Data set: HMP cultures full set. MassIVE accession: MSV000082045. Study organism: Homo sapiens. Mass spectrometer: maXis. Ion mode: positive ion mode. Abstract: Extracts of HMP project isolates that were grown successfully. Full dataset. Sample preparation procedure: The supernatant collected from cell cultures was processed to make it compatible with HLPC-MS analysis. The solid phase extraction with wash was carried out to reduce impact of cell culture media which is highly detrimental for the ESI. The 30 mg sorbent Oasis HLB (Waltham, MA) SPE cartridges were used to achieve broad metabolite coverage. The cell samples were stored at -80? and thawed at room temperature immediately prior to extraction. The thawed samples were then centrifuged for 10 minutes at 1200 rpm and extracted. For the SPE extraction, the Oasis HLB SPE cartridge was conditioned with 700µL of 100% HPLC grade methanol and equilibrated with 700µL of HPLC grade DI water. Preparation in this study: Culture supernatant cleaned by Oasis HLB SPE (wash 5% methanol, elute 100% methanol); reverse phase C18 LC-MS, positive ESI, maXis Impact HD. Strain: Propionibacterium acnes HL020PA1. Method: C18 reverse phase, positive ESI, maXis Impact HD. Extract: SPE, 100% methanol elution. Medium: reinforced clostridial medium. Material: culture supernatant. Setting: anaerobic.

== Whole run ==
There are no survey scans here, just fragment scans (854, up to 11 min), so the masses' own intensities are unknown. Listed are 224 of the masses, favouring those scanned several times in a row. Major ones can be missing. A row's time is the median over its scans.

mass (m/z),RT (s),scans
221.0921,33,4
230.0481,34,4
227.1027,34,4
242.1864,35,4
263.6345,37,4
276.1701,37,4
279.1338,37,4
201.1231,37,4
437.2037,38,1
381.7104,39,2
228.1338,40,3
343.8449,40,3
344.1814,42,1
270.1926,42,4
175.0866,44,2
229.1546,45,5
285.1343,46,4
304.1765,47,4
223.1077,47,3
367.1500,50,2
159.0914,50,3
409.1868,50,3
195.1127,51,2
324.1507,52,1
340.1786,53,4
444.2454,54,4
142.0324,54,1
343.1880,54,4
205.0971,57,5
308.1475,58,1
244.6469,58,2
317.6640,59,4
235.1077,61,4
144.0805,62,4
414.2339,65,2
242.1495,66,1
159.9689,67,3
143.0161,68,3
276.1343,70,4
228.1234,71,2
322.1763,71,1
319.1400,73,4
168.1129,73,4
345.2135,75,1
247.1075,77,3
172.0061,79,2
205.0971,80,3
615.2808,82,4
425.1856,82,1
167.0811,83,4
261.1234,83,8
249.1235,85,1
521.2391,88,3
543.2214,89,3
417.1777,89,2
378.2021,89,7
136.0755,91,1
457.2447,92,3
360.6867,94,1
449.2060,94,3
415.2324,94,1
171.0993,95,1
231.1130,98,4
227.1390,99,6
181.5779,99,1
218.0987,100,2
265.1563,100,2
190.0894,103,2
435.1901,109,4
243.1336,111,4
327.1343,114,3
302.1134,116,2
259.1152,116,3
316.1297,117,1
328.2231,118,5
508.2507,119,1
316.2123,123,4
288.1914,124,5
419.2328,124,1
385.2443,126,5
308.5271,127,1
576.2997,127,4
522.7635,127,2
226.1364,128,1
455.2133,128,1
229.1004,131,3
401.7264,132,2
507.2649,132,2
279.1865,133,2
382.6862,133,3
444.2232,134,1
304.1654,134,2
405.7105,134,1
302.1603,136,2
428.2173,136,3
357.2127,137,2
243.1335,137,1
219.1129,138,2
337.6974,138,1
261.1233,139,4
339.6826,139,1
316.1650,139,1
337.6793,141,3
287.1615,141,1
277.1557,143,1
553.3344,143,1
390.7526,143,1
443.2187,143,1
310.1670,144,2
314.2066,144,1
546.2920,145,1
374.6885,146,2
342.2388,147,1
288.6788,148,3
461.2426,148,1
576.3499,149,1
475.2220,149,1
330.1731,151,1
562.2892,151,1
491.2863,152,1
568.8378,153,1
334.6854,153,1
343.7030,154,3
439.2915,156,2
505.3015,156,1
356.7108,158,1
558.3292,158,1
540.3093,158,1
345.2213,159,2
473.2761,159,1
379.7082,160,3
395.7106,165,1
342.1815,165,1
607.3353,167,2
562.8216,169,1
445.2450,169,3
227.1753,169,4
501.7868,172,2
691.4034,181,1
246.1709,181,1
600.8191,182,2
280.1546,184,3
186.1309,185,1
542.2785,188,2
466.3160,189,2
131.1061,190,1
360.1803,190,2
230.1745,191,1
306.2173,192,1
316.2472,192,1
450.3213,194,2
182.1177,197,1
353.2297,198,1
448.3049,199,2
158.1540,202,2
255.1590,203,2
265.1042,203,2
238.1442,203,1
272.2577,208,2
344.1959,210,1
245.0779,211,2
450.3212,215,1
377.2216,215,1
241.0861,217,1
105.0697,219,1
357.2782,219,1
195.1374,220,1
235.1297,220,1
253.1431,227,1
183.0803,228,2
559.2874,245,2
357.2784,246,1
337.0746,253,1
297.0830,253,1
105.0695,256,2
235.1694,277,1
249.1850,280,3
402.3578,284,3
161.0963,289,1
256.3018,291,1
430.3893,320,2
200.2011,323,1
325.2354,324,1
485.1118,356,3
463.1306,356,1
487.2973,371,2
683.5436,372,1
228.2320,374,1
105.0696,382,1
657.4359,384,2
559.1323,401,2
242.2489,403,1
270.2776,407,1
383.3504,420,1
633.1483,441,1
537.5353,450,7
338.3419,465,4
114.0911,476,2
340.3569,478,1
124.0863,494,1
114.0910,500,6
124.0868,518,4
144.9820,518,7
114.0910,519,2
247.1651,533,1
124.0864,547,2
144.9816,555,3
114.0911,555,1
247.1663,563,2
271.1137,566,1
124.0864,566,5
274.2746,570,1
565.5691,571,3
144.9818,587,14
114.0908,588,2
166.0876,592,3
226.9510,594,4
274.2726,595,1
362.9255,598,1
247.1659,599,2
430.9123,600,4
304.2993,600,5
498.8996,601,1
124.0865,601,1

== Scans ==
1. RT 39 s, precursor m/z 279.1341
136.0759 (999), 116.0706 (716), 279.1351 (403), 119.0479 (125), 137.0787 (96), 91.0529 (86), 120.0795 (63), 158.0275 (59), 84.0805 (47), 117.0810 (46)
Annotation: Formula C14H18N2O4, ion [M+H]+. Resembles tyrosyl-proline (NC(Cc1ccc(O)cc1)C(=O)N1CCCC1C(=O)O) but not peak for peak; possibly an isomer. (Carboxylic acids and derivatives).
Peak formulas, by exact mass:
  84.0805 C5H10N+ loss of C9H9NO4
  91.0529 C7H7+ loss of C7H12N2O4
  116.0706 C5H10NO2+ loss of C9H9NO2
  119.0479 C8H7O+ loss of C6H12N2O3
  120.0795 C8H10N+ loss of C6H9NO4
  136.0759 C8H10NO+ loss of C6H9NO3
  279.1351 C14H19N2O4+ (precursor)

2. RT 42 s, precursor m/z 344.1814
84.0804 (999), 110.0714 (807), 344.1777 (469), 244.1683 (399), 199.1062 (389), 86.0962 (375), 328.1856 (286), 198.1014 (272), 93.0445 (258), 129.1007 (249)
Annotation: [M+H]+ of C15H25N3O6; a weak lead is Pro-Glu-Val, CC(C)C(NC(=O)C(CCC(=O)O)NC(=O)C1CCCN1)C(=O)O or something close to it. Estimated probability 0.58. Class: Carboxylic acids and derivatives. This scan alone may not settle the call.
Peak formulas, by exact mass:
  84.0804 C5H10N+
  86.0962 C5H12N+
  93.0445 C5H5N2+
  110.0714 C5H8N3+
  129.1007 C6H13N2O+
  198.1014 C12H12N3+
  199.1062 C9H15N2O3+ loss of C6H11NO3
  344.1777 C15H26N3O6+ (precursor)

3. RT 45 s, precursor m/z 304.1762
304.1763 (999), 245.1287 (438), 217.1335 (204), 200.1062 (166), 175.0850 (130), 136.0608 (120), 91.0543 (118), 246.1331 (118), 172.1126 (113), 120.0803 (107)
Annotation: [M+H]+ of C15H21N5O2; probably N=C(N)NCCCC1NC(=O)C(Cc2ccccc2)NC1=O or a near isomer. Estimated probability 0.75. Class: Carboxylic acids and derivatives.
Peak formulas, by exact mass:
  91.0543 C7H7+
  120.0803 C8H10N+ loss of C7H12N4O2
  136.0608 C5H6N5+ loss of C10H16O2
  172.1126 C12H14N+ loss of C3H8N4O2
  200.1062 C13H14NO+ loss of C2H8N4O
  217.1335 C13H17N2O+ loss of C2H5N3O
  245.1287 C14H17N2O2+ loss of CH5N3
  304.1763 C15H22N5O2+ (precursor)

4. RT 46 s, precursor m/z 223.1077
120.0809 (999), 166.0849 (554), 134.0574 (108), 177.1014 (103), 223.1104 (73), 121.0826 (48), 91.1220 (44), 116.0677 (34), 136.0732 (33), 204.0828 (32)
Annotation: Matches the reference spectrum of Glycyl-L-phenylalanine. Formula C11H14N2O3, ion [M+H]+, structure NCC(=O)NC(Cc1ccccc1)C(=O)O.
Peak formulas, by exact mass:
  120.0809 C8H10N+ phenylalanine immonium
  166.0849 C9H12NO2+ loss of C2H3NO
  177.1014 C10H13N2O+ loss of CH2O2

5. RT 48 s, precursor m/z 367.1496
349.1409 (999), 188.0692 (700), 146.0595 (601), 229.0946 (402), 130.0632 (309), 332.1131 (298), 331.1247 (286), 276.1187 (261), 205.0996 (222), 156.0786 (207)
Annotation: [M+H]+ of C17H22N2O7; probably 1-beta-D-Glucopyranosyl-L-tryptophan, NC(Cc1cn(C2OC(CO)C(O)C(O)C2O)c2ccccc12)C(=O)O or a near isomer. Estimated probability 0.73.
Peak formulas, by exact mass:
  146.0595 C9H8NO+
  188.0692 C11H10NO2+ loss of C6H13NO5
  205.0996 C16H13+
  229.0946 C10H15NO5+•
  332.1131 C17H18NO6+ loss of H2O + NH3
  349.1409 C17H21N2O6+ loss of H2O
Candidates for C17H22N2O7 [M+H]+, with the chance of each:
  19% 1-beta-D-Glucopyranosyl-L-tryptophan, NC(Cc1cn(C2OC(CO)C(O)C(O)C2O)c2ccccc12)C(=O)O
  11% Tryptophan 2-C-mannoside, NC(Cc1c(C2OC(CO)C(O)C(O)C2O)[nH]c2ccccc12)C(=O)O
  70% not listed

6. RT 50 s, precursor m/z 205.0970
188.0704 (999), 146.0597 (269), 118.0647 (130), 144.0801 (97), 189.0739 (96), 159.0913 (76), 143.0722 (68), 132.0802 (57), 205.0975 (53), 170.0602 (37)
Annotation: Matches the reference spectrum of Tryptophan. Formula C11H12N2O2, ion [M+H]+, structure NC(Cc1c[nH]c2ccccc12)C(=O)O. The isomer O=C(O)CNCc1c[nH]c2ccccc12 fits about as well. Class: Organoheterocyclic compounds / Indoles and derivatives.
Peak formulas, by exact mass:
  118.0647 C8H8N+ loss of C3H5NO2
  132.0802 C9H10N+ loss of C2H3NO2
  144.0801 C10H10N+ loss of CH3NO2
  146.0597 C9H8NO+ loss of C2H5NO
  159.0913 C10H11N2+ loss of CH2O2
  170.0602 C11H8NO+ loss of H2O + NH3
  188.0704 C11H10NO2+ loss of NH3
  205.0975 C11H13N2O2+ (precursor)

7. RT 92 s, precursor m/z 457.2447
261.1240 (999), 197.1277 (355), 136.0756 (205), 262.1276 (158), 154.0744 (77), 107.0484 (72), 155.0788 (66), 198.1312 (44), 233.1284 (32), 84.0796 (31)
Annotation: [M+H]+ of C24H32N4O5; a weak lead is Mabetailiamide, CC(C)C1NC(=O)C2CCCN2C(=O)C(Cc2ccc(O)cc2)NC(=O)C2CCCN2C1=O or something close to it. Estimated probability 0.58.
Peak formulas, by exact mass:
  107.0484 C7H7O+
  136.0756 C8H10NO+
  197.1277 C10H17N2O2+
  261.1240 C14H17N2O3+ loss of C10H16N2O2

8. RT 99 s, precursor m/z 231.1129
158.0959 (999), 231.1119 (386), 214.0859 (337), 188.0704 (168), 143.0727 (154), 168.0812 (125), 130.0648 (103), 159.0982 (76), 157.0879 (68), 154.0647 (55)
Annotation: Level 2: Tetrahydroharman-3-carboxylic acid | C13H14N2O2 | [M+H]+ | CC1NC(C(=O)O)Cc2c1[nH]c1ccccc21. Class: Alkaloids and derivatives > Harmala alkaloids.
Peak formulas, by exact mass:
  130.0648 C9H8N+ indolylmethyl (quinolinium)
  143.0727 C10H9N+•
  154.0647 C11H8N+ loss of C2H7NO2
  158.0959 C11H12N+ loss of C2H3NO2
  168.0812 C12H10N+ loss of CH5NO2
  188.0704 C11H10NO2+ loss of C2H5N
  214.0859 C13H12NO2+ loss of NH3
  231.1119 C13H15N2O2+ (precursor)

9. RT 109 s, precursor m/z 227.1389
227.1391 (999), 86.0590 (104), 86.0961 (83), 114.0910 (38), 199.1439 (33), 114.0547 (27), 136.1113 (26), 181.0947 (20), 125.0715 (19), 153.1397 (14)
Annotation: C11H18N2O3, seen as [M+H]+. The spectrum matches cyclo(L-Leu-L-4-Hyp), CC(C)CC1NC(=O)C2CC(O)CN2C1=O (MSI level 2). Stereochemistry is not determined.
Peak formulas, by exact mass:
  86.0590 C4H8NO+ loss of C7H11NO2
  86.0961 C5H12N+ loss of C6H7NO3
  114.0547 C5H8NO2+ loss of C6H11NO
  114.0910 C6H12NO+ loss of C5H7NO2
  136.1113 C9H14N+ loss of C2H5NO3
  199.1439 C10H19N2O2+ loss of CO
  227.1391 C11H19N2O3+ (precursor)

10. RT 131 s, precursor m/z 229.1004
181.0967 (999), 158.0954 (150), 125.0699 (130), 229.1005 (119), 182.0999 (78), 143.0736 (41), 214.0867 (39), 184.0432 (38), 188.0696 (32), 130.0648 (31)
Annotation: [M+H]+ of C10H16N2O2S; a weak lead is cyclo(methionylpropyl), CSCCC1NC(=O)C2CCCN2C1=O or something close to it. Estimated probability 0.64. Class: Carboxylic acids and derivatives.
Peak formulas, by exact mass:
  125.0699 C6H9N2O+ loss of C4H8OS
  181.0967 C9H13N2O2+ loss of CH4S
  229.1005 C10H17N2O2S+ (precursor)

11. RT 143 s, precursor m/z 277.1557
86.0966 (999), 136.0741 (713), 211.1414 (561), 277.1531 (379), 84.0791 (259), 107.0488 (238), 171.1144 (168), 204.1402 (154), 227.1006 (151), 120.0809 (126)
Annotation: [M+H]+ of C15H20N2O3; a weak lead is Cyclo(Tyr-Leu), CC(C)CC1NC(=O)C(Cc2ccc(O)cc2)NC1=O or something close to it. Estimated probability 0.64.
Peak formulas, by exact mass:
  86.0966 C5H12N+ loss of C10H9NO3
  107.0488 C7H7O+ loss of C8H14N2O2
  120.0809 C8H10N+ loss of C7H11NO3
  136.0741 C8H10NO+ loss of C7H11NO2
  277.1531 C15H21N2O3+ (precursor)
Candidates for C15H20N2O3 [M+H]+, with the chance of each:
  41% Cyclo(Tyr-Leu), CC(C)CC1NC(=O)C(Cc2ccc(O)cc2)NC1=O
  11% CCC(C)C1NC(=O)C(Cc2ccc(O)cc2)NC1=O
  48% not listed

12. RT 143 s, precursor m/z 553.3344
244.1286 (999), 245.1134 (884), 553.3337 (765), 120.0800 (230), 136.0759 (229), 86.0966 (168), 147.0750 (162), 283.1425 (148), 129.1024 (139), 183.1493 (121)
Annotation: [M+H]+ of C26H44N6O7; a weak lead is CC(C)CC(N)C(=O)N1CCCC1C(=O)NC(C(=O)N1CCCC1C(=O)NC(CCC(N)=O)C(=O)O)C(C)C or something close to it. Estimated probability 0.56.
Peak formulas, by exact mass:
  86.0966 C5H12N+
  120.0800 C8H10N+
  129.1024 C6H13N2O+
  136.0759 C8H10NO+
  183.1493 C10H19N2O+
  244.1286 C10H18N3O4+
  283.1425 C17H19N2O2+
  553.3337 C26H45N6O7+ (precursor)

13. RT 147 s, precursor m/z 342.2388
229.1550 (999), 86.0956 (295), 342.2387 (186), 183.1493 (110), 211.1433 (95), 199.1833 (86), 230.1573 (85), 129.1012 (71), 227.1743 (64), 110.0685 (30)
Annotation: [M+H]+ of C17H31N3O4: diprotin A, CCC(C)C(N)C(=O)N1CCCC1C(=O)NC(C(=O)O)C(C)CC, or an isomer much like it. Estimated probability 0.94. Class: Carboxylic acids and derivatives.
Peak formulas, by exact mass:
  86.0956 C5H12N+
  129.1012 C6H13N2O+
  183.1493 C10H19N2O+ loss of C7H13NO3
  211.1433 C11H19N2O2+ loss of C6H13NO2
  227.1743 C12H23N2O2+ loss of C5H9NO2
  229.1550 C11H21N2O3+ loss of C6H11NO
  342.2387 C17H32N3O4+ (precursor)
Candidates for C17H31N3O4 [M+H]+, with the chance of each:
  19% diprotin A, CCC(C)C(N)C(=O)N1CCCC1C(=O)NC(C(=O)O)C(C)CC
  7% Leu-Pro-Ile, CCC(C)C(NC(=O)C1CCCN1C(=O)C(N)CC(C)C)C(=O)O
  6% Ile-Pro-Leu, CCC(C)C(N)C(=O)N1CCCC1C(=O)NC(CC(C)C)C(=O)O
  5% Leu-Pro-Leu, CC(C)CC(N)C(=O)N1CCCC1C(=O)NC(CC(C)C)C(=O)O
  63% not listed

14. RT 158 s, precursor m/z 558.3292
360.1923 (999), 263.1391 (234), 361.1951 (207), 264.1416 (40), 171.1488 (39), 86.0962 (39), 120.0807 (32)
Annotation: [M+H]+ of C29H43N5O6; probably CC(C)C(N)C(=O)NC(C(=O)N1CCCC1C(=O)N1CCCC1C(=O)NC(Cc1ccccc1)C(=O)O)C(C)C or a near isomer. Estimated probability 0.78. Class: Polypeptides.
Peak formulas, by exact mass:
  263.1391 C14H19N2O3+
  360.1923 C19H26N3O4+ loss of C10H18N2O2

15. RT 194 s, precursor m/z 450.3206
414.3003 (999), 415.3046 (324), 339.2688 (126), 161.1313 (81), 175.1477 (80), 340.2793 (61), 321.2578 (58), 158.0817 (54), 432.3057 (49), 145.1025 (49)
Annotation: Formula C26H43NO5, ion [M+H]+. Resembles Glycoursodeoxycholic acid (CC(CCC(=O)NCC(=O)O)C1CCC2C3C(O)CC4CC(O)CCC4(C)C3CCC12C) but not peak for peak; possibly an isomer. The isomer glycodeoxycholic acid (CC(CCC(=O)NCC(=O)O)C1CCC2C3CCC4CC(O)CCC4(C)C3CC(O)C12C) fits about as well. Compound class: Lipids and lipid-like molecules > Steroids and steroid derivatives.
Peak formulas, by exact mass:
  158.0817 C7H12NO3+
  161.1313 C12H17+
  175.1477 C13H19+
  321.2578 C24H33+
  339.2688 C24H35O+
  414.3003 C26H40NO3+ loss of 2 H2O

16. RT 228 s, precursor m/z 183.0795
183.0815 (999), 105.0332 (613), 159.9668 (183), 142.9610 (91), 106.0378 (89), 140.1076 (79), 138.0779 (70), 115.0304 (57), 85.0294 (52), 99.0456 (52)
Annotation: Likely Benzophenone, O=C(c1ccccc1)c1ccccc1 (C13H10O, [M+H]+). This scan alone may not settle the call. Estimated probability 0.87.
Peak formulas, by exact mass:
  105.0332 C7H5O+ benzoyl
  183.0815 C13H11O+ (precursor)
Candidates for C13H10O [M+H]+, with the chance of each:
  87% Benzophenone, O=C(c1ccccc1)c1ccccc1
  13% not listed

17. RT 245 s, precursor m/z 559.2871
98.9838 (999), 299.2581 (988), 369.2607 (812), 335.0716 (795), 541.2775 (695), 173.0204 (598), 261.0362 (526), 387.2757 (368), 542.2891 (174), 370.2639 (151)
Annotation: Likely the lipid LPI 15:0 (C24H47O12P, [M+H]+). Estimated probability 0.75.
Peak formulas, by exact mass:
  98.9838 H4O4P+
  173.0204 C3H10O6P+
  261.0362 C6H14O9P+
  299.2581 C18H35O3+
  335.0716 C9H20O11P+
  369.2607 C21H37O5+
  387.2757 C21H39O6+ loss of C3H9O6P
  541.2775 C24H46O11P+ loss of H2O

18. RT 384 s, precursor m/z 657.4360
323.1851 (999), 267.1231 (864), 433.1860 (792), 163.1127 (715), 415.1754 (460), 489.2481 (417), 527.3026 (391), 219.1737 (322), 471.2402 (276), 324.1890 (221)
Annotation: Tentatively CC(C)(C)c1cc(CCC(=O)OCC(CO)(CO)COC(=O)CCc2cc(C(C)(C)C)c(O)c(C(C)(C)C)c2)cc(C(C)(C)C)c1O (C39H60O8, [M+H]+). Estimated probability 0.62. Class: Benzene and substituted derivatives.
Peak formulas, by exact mass:
  219.1737 C15H23O+
  267.1231 C14H19O5+
  323.1851 C18H27O5+
  415.1754 C23H27O7+
  433.1860 C23H29O8+
  489.2481 C27H37O8+ loss of C12H24
  527.3026 C31H43O7+ loss of C8H18O
Candidates for C39H60O8 [M+H]+, with the chance of each:
  62% CC(C)(C)c1cc(CCC(=O)OCC(CO)(CO)COC(=O)CCc2cc(C(C)(C)C)c(O)c(C(C)(C)C)c2)cc(C(C)(C)C)c1O
  7% CC(C)(C)c1cc(CCC(=O)OCC(C)(COC(=O)CCc2cc(C(C)(C)C)c(O)c(C(C)(C)C)c2)C(O)O)cc(C(C)(C)C)c1O
  31% not listed

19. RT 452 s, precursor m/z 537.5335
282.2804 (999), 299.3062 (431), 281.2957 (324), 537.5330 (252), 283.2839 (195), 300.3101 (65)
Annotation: [M+H]+ of C34H68N2O2; a weak lead is N-[2-(hexadecanoylamino)ethyl]hexadecanamide, CCCCCCCCCCCCCCCC(=O)NCCNC(=O)CCCCCCCCCCCCCCC or something close to it. Estimated probability 0.67. Class: Fatty Acyls.
Peak formulas, by exact mass:
  281.2957 C18H37N2+
  282.2804 C18H36NO+
  299.3062 C18H39N2O+
  537.5330 C34H69N2O2+ (precursor)

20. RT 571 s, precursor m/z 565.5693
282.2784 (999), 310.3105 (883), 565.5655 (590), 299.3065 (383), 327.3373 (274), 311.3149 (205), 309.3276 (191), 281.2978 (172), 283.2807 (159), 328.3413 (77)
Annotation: [M+H]+ of C36H72N2O2; probably N-[2-(hexadecanoylamino)ethyl]octadecanamide, CCCCCCCCCCCCCCCCCC(=O)NCCNC(=O)CCCCCCCCCCCCCCC or a near isomer. Estimated probability 0.73. Class: Fatty Acyls.
Peak formulas, by exact mass:
  282.2784 C18H36NO+
  299.3065 C18H39N2O+
  309.3276 C20H41N2+
  310.3105 C20H40NO+
  327.3373 C20H43N2O+
  565.5655 C36H73N2O2+ (precursor)

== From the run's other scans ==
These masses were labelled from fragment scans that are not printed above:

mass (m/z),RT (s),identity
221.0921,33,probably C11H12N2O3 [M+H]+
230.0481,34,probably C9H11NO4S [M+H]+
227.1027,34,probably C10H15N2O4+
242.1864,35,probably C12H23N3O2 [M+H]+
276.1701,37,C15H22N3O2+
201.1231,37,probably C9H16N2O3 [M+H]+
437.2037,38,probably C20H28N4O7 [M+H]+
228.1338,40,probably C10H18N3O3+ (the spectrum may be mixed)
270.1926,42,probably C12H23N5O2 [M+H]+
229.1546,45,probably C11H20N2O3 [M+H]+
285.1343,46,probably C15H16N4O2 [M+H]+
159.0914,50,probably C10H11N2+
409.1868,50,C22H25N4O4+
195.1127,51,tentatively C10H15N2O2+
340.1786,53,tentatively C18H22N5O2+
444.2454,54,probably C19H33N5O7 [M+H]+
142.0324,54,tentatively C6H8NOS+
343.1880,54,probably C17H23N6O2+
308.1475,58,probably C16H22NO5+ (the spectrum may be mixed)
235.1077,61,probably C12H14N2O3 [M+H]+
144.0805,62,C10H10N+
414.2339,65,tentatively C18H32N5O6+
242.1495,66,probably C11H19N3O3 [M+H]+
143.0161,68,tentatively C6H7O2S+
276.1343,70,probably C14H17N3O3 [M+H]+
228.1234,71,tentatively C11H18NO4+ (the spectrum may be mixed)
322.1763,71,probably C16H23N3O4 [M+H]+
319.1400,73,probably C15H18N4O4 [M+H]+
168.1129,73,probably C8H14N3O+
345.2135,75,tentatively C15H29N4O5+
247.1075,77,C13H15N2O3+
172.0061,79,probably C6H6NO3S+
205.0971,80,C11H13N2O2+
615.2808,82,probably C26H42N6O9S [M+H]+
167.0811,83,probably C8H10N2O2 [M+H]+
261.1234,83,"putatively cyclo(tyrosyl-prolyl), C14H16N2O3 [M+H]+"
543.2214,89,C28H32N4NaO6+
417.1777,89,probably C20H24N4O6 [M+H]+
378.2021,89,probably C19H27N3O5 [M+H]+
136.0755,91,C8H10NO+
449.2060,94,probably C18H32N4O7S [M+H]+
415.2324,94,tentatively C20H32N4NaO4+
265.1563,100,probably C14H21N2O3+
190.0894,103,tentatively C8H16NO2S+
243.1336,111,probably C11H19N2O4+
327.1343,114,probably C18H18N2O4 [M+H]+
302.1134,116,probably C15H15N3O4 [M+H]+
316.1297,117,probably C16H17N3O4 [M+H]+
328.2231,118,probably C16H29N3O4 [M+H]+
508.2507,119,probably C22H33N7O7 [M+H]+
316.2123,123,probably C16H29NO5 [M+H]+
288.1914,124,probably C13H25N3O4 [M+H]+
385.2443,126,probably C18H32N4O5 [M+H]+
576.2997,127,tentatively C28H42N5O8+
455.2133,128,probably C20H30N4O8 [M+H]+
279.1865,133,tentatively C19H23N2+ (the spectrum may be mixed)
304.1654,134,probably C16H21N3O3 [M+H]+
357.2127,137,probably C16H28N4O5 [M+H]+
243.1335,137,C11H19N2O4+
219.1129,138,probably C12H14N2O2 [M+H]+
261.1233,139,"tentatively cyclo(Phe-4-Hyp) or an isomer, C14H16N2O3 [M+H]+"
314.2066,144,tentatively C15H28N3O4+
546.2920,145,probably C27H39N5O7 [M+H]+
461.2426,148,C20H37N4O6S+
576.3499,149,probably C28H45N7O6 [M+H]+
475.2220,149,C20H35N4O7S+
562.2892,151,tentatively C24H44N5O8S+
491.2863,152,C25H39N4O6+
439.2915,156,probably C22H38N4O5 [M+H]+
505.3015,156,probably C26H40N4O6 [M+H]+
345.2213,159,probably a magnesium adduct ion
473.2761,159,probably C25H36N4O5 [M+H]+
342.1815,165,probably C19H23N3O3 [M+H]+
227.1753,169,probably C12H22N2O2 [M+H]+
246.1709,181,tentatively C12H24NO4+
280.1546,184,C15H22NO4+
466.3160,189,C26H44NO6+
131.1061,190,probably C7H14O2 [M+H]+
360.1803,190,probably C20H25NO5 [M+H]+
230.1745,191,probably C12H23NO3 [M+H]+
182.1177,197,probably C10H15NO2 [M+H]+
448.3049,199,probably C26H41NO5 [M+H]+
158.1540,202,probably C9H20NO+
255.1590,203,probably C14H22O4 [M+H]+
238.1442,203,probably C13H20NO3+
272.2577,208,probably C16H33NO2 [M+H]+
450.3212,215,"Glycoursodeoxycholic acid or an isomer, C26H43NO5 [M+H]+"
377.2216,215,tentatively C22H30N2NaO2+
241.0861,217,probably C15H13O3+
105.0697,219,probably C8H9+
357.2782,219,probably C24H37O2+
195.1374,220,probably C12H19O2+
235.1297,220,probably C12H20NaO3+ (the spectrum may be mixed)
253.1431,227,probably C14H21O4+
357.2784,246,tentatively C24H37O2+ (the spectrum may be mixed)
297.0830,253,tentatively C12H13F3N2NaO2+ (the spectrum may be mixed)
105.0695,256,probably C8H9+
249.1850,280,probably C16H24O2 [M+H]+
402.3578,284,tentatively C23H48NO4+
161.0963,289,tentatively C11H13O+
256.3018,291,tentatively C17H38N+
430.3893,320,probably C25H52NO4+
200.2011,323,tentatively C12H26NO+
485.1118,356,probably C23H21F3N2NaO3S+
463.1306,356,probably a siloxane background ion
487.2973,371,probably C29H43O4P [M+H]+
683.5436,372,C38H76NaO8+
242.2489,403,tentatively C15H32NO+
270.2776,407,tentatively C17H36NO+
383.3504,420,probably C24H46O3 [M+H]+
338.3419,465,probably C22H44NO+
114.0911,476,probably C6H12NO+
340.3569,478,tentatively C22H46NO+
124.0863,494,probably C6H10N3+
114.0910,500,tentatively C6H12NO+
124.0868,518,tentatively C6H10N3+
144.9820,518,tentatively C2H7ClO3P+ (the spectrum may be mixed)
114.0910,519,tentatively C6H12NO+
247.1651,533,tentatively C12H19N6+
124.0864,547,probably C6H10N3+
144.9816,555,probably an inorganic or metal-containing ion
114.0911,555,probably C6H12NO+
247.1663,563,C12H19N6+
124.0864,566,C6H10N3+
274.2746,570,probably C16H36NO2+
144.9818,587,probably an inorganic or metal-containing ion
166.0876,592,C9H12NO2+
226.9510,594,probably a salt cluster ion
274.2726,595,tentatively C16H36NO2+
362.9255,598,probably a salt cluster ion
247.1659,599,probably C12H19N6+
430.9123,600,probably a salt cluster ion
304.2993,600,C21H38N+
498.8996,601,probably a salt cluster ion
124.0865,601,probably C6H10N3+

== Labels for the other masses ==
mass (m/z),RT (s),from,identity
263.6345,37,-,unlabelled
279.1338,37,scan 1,"tentatively tyrosyl-proline or an isomer, C14H18N2O4 [M+H]+"
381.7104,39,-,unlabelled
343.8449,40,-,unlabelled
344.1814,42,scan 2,"tentatively Pro-Glu-Val or an isomer, C15H25N3O6 [M+H]+"
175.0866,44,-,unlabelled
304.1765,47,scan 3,"likely N=C(N)NCCCC1NC(=O)C(Cc2ccccc2)NC1=O or an isomer, C15H21N5O2 [M+H]+"
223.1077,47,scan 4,"putatively Glycyl-L-phenylalanine, C11H14N2O3 [M+H]+"
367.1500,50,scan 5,"likely 1-beta-D-Glucopyranosyl-L-tryptophan or an isomer, C17H22N2O7 [M+H]+"
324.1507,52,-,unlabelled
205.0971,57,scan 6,"putatively Tryptophan or an isomer, C11H12N2O2 [M+H]+"
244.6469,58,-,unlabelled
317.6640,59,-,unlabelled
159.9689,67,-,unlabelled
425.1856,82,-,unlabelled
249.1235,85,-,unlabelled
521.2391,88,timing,probably [2M+H]+ of the molecule that gives 261.1234 (putatively cyclo(tyrosyl-prolyl))
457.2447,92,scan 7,"tentatively Mabetailiamide or an isomer, C24H32N4O5 [M+H]+"
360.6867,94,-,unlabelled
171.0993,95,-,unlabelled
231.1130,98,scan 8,"putatively Tetrahydroharman-3-carboxylic acid, C13H14N2O2 [M+H]+"
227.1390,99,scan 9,"putatively cyclo(L-Leu-L-4-Hyp) or an isomer, C11H18N2O3 [M+H]+"
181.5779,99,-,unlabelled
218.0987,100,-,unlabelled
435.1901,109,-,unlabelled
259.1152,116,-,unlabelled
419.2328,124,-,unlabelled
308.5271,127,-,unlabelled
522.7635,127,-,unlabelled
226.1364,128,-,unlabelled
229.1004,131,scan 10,"tentatively cyclo(methionylpropyl) or an isomer, C10H16N2O2S [M+H]+"
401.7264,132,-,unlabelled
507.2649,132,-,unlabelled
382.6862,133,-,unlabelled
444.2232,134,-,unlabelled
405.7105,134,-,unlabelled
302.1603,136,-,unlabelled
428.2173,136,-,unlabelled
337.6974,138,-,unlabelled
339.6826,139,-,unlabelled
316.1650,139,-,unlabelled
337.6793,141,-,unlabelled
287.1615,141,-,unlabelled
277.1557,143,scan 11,"tentatively Cyclo(Tyr-Leu) or an isomer, C15H20N2O3 [M+H]+"
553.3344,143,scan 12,"tentatively CC(C)CC(N)C(=O)N1CCCC1C(=O)NC(C(=O)N1CCCC1C(=O)NC(CCC(N)=O)C(=O)O)C(C)C or an isomer, C26H44N6O7 [M+H]+"
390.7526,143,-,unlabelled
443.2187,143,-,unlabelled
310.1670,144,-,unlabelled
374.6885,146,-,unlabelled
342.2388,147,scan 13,"diprotin A or an isomer, C17H31N3O4 [M+H]+"
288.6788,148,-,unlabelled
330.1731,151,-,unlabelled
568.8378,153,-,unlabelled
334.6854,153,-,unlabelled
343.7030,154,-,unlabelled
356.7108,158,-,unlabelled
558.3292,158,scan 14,"likely CC(C)C(N)C(=O)NC(C(=O)N1CCCC1C(=O)N1CCCC1C(=O)NC(Cc1ccccc1)C(=O)O)C(C)C or an isomer, C29H43N5O6 [M+H]+"
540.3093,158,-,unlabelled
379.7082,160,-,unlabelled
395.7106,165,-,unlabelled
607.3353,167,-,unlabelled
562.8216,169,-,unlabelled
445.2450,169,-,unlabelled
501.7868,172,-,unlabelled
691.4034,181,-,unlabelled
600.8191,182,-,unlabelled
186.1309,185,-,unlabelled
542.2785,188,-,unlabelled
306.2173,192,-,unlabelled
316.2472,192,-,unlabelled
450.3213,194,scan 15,"tentatively Glycoursodeoxycholic acid or an isomer, C26H43NO5 [M+H]+"
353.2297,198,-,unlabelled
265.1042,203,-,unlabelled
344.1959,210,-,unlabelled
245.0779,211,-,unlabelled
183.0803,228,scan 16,"likely Benzophenone, C13H10O [M+H]+, usually a lab contaminant"
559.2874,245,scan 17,"likely LPI 15:0, C24H47O12P [M+H]+"
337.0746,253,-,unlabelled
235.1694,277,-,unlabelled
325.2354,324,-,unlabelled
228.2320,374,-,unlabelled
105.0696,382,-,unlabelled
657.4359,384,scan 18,"tentatively CC(C)(C)c1cc(CCC(=O)OCC(CO)(CO)COC(=O)CCc2cc(C(C)(C)C)c(O)c(C(C)(C)C)c2)cc(C(C)(C)C)c1O, C39H60O8 [M+H]+, usually a lab contaminant"
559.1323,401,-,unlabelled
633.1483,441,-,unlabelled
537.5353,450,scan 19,"tentatively N-[2-(hexadecanoylamino)ethyl]hexadecanamide or an isomer, C34H68N2O2 [M+H]+, usually a lab contaminant"
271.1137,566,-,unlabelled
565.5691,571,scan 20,"likely N-[2-(hexadecanoylamino)ethyl]octadecanamide or an isomer, C36H72N2O2 [M+H]+, usually a lab contaminant"
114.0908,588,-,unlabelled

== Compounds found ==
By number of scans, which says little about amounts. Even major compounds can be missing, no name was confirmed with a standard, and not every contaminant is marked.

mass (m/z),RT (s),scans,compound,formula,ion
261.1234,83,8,putatively cyclo(tyrosyl-prolyl),C14H16N2O3,[M+H]+
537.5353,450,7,"tentatively N-[2-(hexadecanoylamino)ethyl]hexadecanamide or an isomer, usually a lab contaminant",C34H68N2O2,[M+H]+
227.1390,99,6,putatively cyclo(L-Leu-L-4-Hyp) or an isomer,C11H18N2O3,[M+H]+
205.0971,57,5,putatively Tryptophan or an isomer,C11H12N2O2,[M+H]+
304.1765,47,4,likely N=C(N)NCCCC1NC(=O)C(Cc2ccccc2)NC1=O or an isomer,C15H21N5O2,[M+H]+
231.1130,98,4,putatively Tetrahydroharman-3-carboxylic acid,C13H14N2O2,[M+H]+
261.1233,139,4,tentatively cyclo(Phe-4-Hyp) or an isomer,C14H16N2O3,[M+H]+
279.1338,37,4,tentatively tyrosyl-proline or an isomer,C14H18N2O4,[M+H]+
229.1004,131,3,tentatively cyclo(methionylpropyl) or an isomer,C10H16N2O2S,[M+H]+
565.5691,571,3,"likely N-[2-(hexadecanoylamino)ethyl]octadecanamide or an isomer, usually a lab contaminant",C36H72N2O2,[M+H]+
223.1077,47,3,putatively Glycyl-L-phenylalanine,C11H14N2O3,[M+H]+
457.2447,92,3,tentatively Mabetailiamide or an isomer,C24H32N4O5,[M+H]+
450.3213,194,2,tentatively Glycoursodeoxycholic acid or an isomer,C26H43NO5,[M+H]+
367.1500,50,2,likely 1-beta-D-Glucopyranosyl-L-tryptophan or an isomer,C17H22N2O7,[M+H]+
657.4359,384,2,"tentatively CC(C)(C)c1cc(CCC(=O)OCC(CO)(CO)COC(=O)CCc2cc(C(C)(C)C)c(O)c(C(C)(C)C)c2)cc(C(C)(C)C)c1O, usually a lab contaminant",C39H60O8,[M+H]+
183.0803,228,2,"likely Benzophenone, usually a lab contaminant",C13H10O,[M+H]+
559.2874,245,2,likely LPI 15:0,C24H47O12P,[M+H]+
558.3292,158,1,likely CC(C)C(N)C(=O)NC(C(=O)N1CCCC1C(=O)N1CCCC1C(=O)NC(Cc1ccccc1)C(=O)O)C(C)C or an isomer,C29H43N5O6,[M+H]+
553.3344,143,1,tentatively CC(C)CC(N)C(=O)N1CCCC1C(=O)NC(C(=O)N1CCCC1C(=O)NC(CCC(N)=O)C(=O)O)C(C)C or an isomer,C26H44N6O7,[M+H]+
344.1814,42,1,tentatively Pro-Glu-Val or an isomer,C15H25N3O6,[M+H]+
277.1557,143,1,tentatively Cyclo(Tyr-Leu) or an isomer,C15H20N2O3,[M+H]+
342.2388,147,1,diprotin A or an isomer,C17H31N3O4,[M+H]+